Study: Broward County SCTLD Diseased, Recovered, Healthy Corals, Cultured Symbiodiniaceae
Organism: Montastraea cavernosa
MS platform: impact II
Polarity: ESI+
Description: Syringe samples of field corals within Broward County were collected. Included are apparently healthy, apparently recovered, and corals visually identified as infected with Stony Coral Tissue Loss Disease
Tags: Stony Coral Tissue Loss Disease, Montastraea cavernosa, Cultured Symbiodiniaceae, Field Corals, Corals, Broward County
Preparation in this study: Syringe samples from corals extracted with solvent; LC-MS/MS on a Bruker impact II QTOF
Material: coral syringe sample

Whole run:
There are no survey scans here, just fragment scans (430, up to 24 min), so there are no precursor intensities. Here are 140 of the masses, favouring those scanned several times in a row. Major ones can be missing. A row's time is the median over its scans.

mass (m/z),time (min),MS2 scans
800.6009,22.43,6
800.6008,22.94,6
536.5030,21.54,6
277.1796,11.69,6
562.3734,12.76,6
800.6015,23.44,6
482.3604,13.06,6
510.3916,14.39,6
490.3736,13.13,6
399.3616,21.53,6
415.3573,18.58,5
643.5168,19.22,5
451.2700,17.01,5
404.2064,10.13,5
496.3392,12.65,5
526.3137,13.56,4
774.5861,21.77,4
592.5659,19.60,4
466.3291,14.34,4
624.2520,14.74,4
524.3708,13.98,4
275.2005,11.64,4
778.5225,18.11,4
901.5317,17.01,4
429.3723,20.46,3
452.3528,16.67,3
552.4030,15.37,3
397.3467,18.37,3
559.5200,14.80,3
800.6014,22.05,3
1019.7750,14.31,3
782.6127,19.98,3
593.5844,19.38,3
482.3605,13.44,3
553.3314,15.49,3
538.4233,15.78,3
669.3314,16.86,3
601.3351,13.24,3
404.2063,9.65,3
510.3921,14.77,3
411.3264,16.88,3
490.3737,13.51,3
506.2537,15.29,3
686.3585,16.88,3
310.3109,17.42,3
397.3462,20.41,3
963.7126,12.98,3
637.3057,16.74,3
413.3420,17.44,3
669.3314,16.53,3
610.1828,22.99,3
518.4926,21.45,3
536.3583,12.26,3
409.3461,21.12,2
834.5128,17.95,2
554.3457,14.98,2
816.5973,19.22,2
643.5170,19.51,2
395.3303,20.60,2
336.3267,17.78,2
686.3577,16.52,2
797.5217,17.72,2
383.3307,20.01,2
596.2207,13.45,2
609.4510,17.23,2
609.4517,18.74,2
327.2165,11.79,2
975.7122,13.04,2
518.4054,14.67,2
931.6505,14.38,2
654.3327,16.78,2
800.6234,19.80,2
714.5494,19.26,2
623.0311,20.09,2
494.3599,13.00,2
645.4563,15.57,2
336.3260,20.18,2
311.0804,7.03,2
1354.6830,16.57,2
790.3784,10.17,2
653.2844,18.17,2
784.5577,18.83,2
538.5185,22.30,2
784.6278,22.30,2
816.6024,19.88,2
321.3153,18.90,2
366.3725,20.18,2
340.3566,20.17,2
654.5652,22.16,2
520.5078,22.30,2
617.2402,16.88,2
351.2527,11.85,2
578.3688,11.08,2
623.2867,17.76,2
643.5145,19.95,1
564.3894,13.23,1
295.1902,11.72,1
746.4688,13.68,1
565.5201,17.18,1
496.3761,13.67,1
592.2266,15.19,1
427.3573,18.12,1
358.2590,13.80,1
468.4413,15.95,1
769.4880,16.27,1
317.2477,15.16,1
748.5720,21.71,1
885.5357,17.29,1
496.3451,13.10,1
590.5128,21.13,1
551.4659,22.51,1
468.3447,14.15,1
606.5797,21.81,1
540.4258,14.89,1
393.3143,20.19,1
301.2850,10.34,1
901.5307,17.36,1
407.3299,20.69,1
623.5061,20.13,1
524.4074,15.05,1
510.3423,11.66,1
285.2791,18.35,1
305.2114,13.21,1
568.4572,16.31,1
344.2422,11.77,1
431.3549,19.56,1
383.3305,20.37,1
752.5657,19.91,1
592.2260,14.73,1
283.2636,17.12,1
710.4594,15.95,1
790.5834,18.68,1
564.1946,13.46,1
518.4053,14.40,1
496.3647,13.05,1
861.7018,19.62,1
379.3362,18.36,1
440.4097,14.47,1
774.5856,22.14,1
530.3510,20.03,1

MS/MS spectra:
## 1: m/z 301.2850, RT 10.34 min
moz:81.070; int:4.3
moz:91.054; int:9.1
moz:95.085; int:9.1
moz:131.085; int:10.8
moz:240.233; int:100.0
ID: Peaks explained: 240.233 C15H30NO+, 131.085 C10H11+, 91.054 C7H7+. Tentatively lauramidopropyl dimethylamine oxide, CCCCCCCCCCCC(=O)NCCC[N+](C)(C)[O-] or a related isomer (C17H36N2O2, [M+H]+).

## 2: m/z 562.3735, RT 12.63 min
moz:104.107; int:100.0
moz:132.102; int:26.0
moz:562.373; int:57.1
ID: Assigned ions: 132.102 C6H14NO2+, 104.107 C5H14NO+. Tentatively LDGCC 22:6, CCC=CCC=CCC=CCC=CCC=CCC=CCCC(=O)OCC(O)COC(OCC[N+](C)(C)C)C(=O)[O-] or a related isomer (C32H51NO7, [M+H]+).

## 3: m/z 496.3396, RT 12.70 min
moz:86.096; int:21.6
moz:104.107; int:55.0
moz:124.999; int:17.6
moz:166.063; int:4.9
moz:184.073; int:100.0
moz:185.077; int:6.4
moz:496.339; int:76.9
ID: Fragments: 184.073 C5H15NO4P+, 104.107 C5H14NO+. [M+H]+ of LPC 16:0, C24H50NO7P (rule-based lipid annotation). Branching and the place of the chain on the backbone are not determined.

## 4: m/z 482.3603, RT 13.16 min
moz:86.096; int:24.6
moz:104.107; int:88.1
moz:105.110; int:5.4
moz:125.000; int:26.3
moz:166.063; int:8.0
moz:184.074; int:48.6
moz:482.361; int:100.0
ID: Marker ions: 184.074 phosphocholine head group, 104.107 choline. Lipid LPC O-16:0 (C24H52NO6P, [M+H]+), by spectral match.

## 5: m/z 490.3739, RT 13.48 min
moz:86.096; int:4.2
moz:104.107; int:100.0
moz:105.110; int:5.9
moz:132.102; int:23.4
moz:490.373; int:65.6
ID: Assigned product ions: 132.102 C6H14NO2+, 104.107 C5H14NO+, 86.096 C5H12N+. [M+H]+ of C26H51NO7; probably LDGCC 16:0, CCCCCCCCCCCCCCCC(=O)OCC(O)COC(OCC[N+](C)(C)C)C(=O)[O-] or a near isomer.

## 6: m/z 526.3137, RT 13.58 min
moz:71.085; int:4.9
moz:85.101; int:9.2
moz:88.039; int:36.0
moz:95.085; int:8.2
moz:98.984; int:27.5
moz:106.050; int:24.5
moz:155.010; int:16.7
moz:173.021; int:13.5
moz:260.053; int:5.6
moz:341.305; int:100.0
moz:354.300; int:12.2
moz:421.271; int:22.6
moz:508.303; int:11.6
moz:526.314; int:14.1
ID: Fragments: 421.271 C21H42O6P+, 341.305 C21H41O3+, 106.050 C3H8NO3+, 98.984 H4O4P+. Level 3: C24H48NO9P | [M+H]+ | LPS 18:0 or isomer.

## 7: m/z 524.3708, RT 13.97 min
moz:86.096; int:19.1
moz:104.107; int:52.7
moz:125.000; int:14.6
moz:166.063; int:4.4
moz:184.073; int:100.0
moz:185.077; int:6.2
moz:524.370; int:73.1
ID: Level 3: LPC 18:0 | C26H54NO7P | [M+H]+. Branching and the place of the chain on the backbone are not determined.

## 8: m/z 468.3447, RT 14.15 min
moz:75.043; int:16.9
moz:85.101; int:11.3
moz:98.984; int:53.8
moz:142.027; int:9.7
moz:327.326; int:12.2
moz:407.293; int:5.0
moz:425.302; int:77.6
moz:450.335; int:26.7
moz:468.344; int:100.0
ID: Assigned ions: 450.335 C23H49NO5P+, 425.302 C21H46O6P+, 327.326 C21H43O2+, 98.984 H4O4P+, 85.101 C6H13+, 75.043 C3H7O2+. A weak lead: LPE O-18:0, C23H50NO6P, [M+H]+.

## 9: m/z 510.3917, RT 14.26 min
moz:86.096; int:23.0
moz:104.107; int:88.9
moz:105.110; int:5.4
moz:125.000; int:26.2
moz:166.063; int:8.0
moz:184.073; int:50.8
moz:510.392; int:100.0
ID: Assigned product ions: 184.073 C5H15NO4P+, 125.000 C2H6O4P+, 104.107 C5H14NO+, 86.096 C5H12N+. Lipid LPC O-18:0 (C26H56NO6P, [M+H]+), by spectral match.

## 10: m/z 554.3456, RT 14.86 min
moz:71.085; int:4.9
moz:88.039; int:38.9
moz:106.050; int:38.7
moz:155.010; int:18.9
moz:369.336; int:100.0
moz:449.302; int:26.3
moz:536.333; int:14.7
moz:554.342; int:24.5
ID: Fragments: 536.333 C26H51NO8P+, 449.302 C23H46O6P+, 369.336 C23H45O3+, 155.010 C3H8O5P+, 106.050 C3H8NO3+, 88.039 C3H6NO2+. [M+H]+ of LPS 20:0, C26H52NO9P.

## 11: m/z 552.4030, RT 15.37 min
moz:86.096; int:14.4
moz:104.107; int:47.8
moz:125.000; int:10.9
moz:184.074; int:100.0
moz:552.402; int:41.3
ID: Fragment formulas: 184.074 C5H15NO4P+, 104.107 C5H14NO+, 86.096 C5H12N+. Lipid: LPC 20:0 (C28H58NO7P, [M+H]+). The spectrum gives chain length, not branching or attachment site.

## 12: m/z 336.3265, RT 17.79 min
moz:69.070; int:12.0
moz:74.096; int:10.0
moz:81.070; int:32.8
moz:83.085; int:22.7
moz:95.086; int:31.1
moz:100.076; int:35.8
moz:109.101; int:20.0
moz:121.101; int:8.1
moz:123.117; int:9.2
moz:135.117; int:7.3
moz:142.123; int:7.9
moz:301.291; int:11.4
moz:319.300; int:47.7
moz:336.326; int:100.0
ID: A weak lead: FA 22:2 amide, C22H41NO, [M+H]+.

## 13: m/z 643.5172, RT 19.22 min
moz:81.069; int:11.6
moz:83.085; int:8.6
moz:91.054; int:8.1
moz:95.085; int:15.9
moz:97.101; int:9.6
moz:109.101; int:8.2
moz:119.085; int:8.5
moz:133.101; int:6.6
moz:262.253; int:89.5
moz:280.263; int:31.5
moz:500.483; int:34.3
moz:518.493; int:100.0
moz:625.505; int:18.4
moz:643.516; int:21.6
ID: Fragment formulas: 518.493 C34H64NO2+, 262.253 C18H32N+. Tentatively CCCCCCCCCC=CCCC=CC(O)C(COP(=O)(O)CCN)NC(=O)CCCCCCCCCCCCCCC or a related isomer (C36H71N2O5P, [M+H]+).

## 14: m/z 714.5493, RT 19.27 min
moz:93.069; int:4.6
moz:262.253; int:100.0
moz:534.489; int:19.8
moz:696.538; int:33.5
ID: Assigned ions: 696.538 C40H74NO8+, 534.489 C34H64NO3+, 262.253 C18H32N+, 93.069 C7H9+. Probably HexCer 34:2;O3, C40H75NO9, as [M+H]+.

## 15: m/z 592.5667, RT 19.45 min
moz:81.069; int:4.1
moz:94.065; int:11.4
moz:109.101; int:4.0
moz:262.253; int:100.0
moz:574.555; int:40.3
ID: Fragments: 574.555 C38H72NO2+, 262.253 C18H32N+, 94.065 C6H8N+, 81.069 C6H9+. A weak lead: Cer 38:2;O2, C38H73NO3, [M+H]+.

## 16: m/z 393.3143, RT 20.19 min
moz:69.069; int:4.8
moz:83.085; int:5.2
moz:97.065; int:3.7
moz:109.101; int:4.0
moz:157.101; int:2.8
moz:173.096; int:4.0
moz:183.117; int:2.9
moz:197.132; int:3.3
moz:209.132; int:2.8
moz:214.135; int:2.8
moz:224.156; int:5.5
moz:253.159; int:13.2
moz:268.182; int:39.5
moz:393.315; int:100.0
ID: Fragments: 253.159 C18H21O+, 173.096 C12H13O+, 109.101 C8H13+, 97.065 C6H9O+, 83.085 C6H11+, 69.069 C5H9+. [M+H]+ of C28H40O; best candidate, uncertain: Ergosta-4,6,8(14),22-tetraen-3-one, CC(C)C(C)C=CC(C)C1CCC2=C3C=CC4=CC(=O)CCC4(C)C3CCC21C.
Ranked candidates for C28H40O [M+H]+: Ergosta-4,6,8(14),22-tetraen-3-one, CC(C)C(C)C=CC(C)C1CCC2=C3C=CC4=CC(=O)CCC4(C)C3CCC21C (0.63) | other (0.37)

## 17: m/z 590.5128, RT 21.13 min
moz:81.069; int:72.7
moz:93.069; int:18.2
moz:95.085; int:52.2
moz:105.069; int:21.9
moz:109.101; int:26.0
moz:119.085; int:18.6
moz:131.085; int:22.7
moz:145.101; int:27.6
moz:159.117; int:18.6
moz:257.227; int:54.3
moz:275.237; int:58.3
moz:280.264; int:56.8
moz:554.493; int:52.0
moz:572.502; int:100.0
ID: Fragment formulas: 572.502 C37H66NO3+, 280.264 C18H34NO+, 275.237 C19H31O+, 257.227 C19H29+, 95.085 C7H11+, 81.069 C6H9+. A weak lead: Cer 37:4;O3, C37H67NO4, [M+H]+.

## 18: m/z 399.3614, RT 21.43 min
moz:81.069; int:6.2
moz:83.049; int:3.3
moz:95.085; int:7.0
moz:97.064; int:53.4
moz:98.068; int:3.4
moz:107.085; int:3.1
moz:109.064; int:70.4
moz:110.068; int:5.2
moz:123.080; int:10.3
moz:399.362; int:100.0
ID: Assigned ions: 123.080 C8H11O+, 109.064 C7H9O+, 97.064 C6H9O+, 95.085 C7H11+, 83.049 C5H7O+, 81.069 C6H9+. [M+H]+ of C28H46O; best candidate, uncertain: campest-4-en-3-one, CC(C)C(C)CCC(C)C1CCC2C3CCC4=CC(=O)CCC4(C)C3CCC12C.
Ranked candidates for C28H46O [M+H]+: campest-4-en-3-one, CC(C)C(C)CCC(C)C1CCC2C3CCC4=CC(=O)CCC4(C)C3CCC12C (0.69) | CCC(C)CCCC(C)C1CCC2C3CCC4=CC(=O)CCC4(C)C3CCC12C (0.03) | other (0.28)

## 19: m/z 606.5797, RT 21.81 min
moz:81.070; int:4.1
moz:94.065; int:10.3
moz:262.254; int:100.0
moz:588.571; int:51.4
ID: Assigned product ions: 588.571 C39H74NO2+, 262.254 C18H32N+. Probably Cer 39:2;O2, C39H75NO3, as [M+H]+.

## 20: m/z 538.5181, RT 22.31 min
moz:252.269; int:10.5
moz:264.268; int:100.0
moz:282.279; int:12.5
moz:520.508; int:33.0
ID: [M+H]+ of Cer 18:1;O2/16:0, C34H67NO3 (rule-based lipid annotation).

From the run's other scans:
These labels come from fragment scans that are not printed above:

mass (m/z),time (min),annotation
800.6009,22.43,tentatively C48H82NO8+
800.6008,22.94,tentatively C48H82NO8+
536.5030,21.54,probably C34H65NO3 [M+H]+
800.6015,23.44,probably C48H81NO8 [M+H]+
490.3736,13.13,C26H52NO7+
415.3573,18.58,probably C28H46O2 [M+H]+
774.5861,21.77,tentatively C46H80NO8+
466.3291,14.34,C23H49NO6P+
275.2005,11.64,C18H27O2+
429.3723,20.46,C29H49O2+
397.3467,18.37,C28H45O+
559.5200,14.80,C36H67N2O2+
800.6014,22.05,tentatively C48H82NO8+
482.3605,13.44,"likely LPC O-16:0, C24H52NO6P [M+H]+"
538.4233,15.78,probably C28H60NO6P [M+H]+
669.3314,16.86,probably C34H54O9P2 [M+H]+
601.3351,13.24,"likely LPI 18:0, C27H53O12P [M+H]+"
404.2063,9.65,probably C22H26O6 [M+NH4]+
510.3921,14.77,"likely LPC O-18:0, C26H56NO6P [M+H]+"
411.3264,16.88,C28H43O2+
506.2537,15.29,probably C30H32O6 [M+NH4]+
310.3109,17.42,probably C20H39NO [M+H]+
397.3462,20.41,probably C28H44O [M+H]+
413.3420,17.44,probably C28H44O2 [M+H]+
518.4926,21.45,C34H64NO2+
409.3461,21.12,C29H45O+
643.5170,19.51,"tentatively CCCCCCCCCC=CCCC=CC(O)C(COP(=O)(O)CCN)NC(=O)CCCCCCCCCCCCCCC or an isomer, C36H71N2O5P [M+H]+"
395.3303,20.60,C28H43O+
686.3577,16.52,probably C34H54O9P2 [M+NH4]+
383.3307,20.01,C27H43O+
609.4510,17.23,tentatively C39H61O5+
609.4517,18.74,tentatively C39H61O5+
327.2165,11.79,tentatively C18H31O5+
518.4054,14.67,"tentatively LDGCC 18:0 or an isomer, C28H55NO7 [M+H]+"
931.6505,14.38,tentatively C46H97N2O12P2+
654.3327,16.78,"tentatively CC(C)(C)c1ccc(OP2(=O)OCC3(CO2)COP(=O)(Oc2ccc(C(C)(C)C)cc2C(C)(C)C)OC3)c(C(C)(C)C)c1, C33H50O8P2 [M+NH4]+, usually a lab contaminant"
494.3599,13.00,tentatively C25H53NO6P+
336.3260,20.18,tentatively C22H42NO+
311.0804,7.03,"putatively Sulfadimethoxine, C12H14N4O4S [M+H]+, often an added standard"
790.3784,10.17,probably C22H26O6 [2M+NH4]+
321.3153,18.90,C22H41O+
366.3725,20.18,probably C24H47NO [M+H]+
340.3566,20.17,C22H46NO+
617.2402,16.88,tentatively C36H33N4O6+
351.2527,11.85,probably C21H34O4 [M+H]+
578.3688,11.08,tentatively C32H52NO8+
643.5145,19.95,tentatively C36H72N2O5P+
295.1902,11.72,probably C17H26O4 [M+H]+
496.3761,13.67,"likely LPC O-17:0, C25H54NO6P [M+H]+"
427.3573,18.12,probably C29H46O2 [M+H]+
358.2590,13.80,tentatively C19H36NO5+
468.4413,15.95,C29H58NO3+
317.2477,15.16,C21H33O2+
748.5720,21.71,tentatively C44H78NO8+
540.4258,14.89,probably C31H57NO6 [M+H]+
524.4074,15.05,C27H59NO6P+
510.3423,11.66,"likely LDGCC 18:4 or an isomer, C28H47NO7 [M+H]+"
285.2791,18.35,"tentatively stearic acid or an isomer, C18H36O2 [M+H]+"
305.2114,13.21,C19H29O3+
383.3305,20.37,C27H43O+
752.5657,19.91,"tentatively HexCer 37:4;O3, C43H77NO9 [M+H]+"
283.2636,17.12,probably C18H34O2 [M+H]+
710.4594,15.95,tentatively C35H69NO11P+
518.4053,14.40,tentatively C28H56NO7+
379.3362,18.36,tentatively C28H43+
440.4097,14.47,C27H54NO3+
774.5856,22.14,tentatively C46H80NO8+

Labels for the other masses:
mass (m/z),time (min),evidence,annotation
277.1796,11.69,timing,probably [M+H-H2O]+ of the molecule that gives 295.1902 (C17H26O4)
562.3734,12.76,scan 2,"tentatively LDGCC 22:6 or an isomer, C32H51NO7 [M+H]+"
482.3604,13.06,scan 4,"putatively LPC O-16:0, C24H52NO6P [M+H]+"
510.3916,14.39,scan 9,"putatively LPC O-18:0, C26H56NO6P [M+H]+"
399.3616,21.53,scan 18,"tentatively campest-4-en-3-one, C28H46O [M+H]+"
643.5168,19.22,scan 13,"tentatively CCCCCCCCCC=CCCC=CC(O)C(COP(=O)(O)CCN)NC(=O)CCCCCCCCCCCCCCC or an isomer, C36H71N2O5P [M+H]+"
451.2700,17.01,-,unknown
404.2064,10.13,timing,probably [M+NH4]+ of the molecule that gives 790.3784 (C22H26O6)
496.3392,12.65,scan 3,"LPC 16:0, C24H50NO7P [M+H]+"
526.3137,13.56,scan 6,"tentatively LPS 18:0 or an isomer, C24H48NO9P [M+H]+"
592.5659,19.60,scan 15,"tentatively Cer 38:2;O2, C38H73NO3 [M+H]+"
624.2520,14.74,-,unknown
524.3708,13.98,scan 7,"LPC 18:0, C26H54NO7P [M+H]+"
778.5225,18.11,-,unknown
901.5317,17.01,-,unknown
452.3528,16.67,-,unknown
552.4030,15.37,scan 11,"LPC 20:0, C28H58NO7P [M+H]+"
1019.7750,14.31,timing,probably [2M+H]+ of the molecule that gives 510.3916 (putatively LPC O-18:0)
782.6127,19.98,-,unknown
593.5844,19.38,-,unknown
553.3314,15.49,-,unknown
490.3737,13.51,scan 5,"likely LDGCC 16:0 or an isomer, C26H51NO7 [M+H]+"
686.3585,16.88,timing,probably [M+NH4]+ of the molecule that gives 669.3314 (C34H54O9P2)
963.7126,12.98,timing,probably [2M+H]+ of the molecule that gives 482.3604 (putatively LPC O-16:0)
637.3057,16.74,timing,"probably [M+H]+ of the molecule that gives 654.3327 (C33H50O8P2), usually a lab contaminant"
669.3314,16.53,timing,probably [M+H]+ of the molecule that gives 686.3577 (C34H54O9P2)
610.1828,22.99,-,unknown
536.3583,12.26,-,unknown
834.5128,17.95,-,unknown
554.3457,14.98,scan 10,"LPS 20:0, C26H52NO9P [M+H]+"
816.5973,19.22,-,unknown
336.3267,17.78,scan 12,"tentatively FA 22:2 amide, C22H41NO [M+H]+, usually a lab contaminant"
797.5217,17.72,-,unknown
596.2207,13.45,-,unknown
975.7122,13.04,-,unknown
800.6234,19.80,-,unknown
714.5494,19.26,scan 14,"likely HexCer 34:2;O3, C40H75NO9 [M+H]+"
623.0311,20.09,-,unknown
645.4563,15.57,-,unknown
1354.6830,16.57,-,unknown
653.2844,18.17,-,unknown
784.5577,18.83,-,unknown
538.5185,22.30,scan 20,"Cer 18:1;O2/16:0, C34H67NO3 [M+H]+"
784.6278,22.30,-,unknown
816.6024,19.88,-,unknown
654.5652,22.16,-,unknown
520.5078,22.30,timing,probably [M+H-H2O]+ of the molecule that gives 538.5185 (Cer 18:1;O2/16:0)
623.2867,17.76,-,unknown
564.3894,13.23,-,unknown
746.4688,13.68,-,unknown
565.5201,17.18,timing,probably [2M+H]+ of the molecule that gives 283.2636 (C18H34O2)
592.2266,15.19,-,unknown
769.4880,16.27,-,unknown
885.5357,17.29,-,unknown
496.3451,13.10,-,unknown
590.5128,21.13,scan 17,"tentatively Cer 37:4;O3, C37H67NO4 [M+H]+"
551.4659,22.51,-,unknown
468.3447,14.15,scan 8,"tentatively LPE O-18:0, C23H50NO6P [M+H]+"
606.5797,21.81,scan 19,"likely Cer 39:2;O2, C39H75NO3 [M+H]+"
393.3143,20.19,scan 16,"tentatively Ergosta-4,6,8(14),22-tetraen-3-one, C28H40O [M+H]+"
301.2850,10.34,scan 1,"tentatively lauramidopropyl dimethylamine oxide or an isomer, C17H36N2O2 [M+H]+, usually a lab contaminant"
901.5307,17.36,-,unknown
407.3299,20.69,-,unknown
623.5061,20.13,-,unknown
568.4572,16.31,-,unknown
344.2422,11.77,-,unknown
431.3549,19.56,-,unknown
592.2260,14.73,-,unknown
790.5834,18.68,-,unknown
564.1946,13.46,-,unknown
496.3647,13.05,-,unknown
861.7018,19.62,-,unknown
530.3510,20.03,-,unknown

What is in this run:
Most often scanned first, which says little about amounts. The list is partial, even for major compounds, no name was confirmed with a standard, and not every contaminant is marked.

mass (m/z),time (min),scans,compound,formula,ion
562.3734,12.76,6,tentatively LDGCC 22:6 or an isomer,C32H51NO7,[M+H]+
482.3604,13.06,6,putatively LPC O-16:0,C24H52NO6P,[M+H]+
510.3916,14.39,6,putatively LPC O-18:0,C26H56NO6P,[M+H]+
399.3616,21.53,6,tentatively campest-4-en-3-one,C28H46O,[M+H]+
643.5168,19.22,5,tentatively CCCCCCCCCC=CCCC=CC(O)C(COP(=O)(O)CCN)NC(=O)CCCCCCCCCCCCCCC or an isomer,C36H71N2O5P,[M+H]+
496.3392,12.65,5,LPC 16:0,C24H50NO7P,[M+H]+
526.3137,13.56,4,tentatively LPS 18:0 or an isomer,C24H48NO9P,[M+H]+
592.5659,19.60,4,tentatively Cer 38:2;O2,C38H73NO3,[M+H]+
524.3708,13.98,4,LPC 18:0,C26H54NO7P,[M+H]+
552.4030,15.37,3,LPC 20:0,C28H58NO7P,[M+H]+
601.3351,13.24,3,likely LPI 18:0,C27H53O12P,[M+H]+
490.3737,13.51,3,likely LDGCC 16:0 or an isomer,C26H51NO7,[M+H]+
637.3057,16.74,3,"tentatively CC(C)(C)c1ccc(OP2(=O)OCC3(CO2)COP(=O)(Oc2ccc(C(C)(C)C)cc2C(C)(C)C)OC3)c(C(C)(C)C)c1, usually a lab contaminant",C33H50O8P2,probably [M+H]+
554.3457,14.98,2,LPS 20:0,C26H52NO9P,[M+H]+
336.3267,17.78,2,"tentatively FA 22:2 amide, usually a lab contaminant",C22H41NO,[M+H]+
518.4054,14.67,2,tentatively LDGCC 18:0 or an isomer,C28H55NO7,[M+H]+
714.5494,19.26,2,likely HexCer 34:2;O3,C40H75NO9,[M+H]+
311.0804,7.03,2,"putatively Sulfadimethoxine, often an added standard",C12H14N4O4S,[M+H]+
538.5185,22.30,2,Cer 18:1;O2/16:0,C34H67NO3,[M+H]+
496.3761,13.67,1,likely LPC O-17:0,C25H54NO6P,[M+H]+
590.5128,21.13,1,tentatively Cer 37:4;O3,C37H67NO4,[M+H]+
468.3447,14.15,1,tentatively LPE O-18:0,C23H50NO6P,[M+H]+
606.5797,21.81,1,likely Cer 39:2;O2,C39H75NO3,[M+H]+
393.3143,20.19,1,"tentatively Ergosta-4,6,8(14),22-tetraen-3-one",C28H40O,[M+H]+
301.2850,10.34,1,"tentatively lauramidopropyl dimethylamine oxide or an isomer, usually a lab contaminant",C17H36N2O2,[M+H]+
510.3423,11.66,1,likely LDGCC 18:4 or an isomer,C28H47NO7,[M+H]+
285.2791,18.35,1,tentatively stearic acid or an isomer,C18H36O2,[M+H]+
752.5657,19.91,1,tentatively HexCer 37:4;O3,C43H77NO9,[M+H]+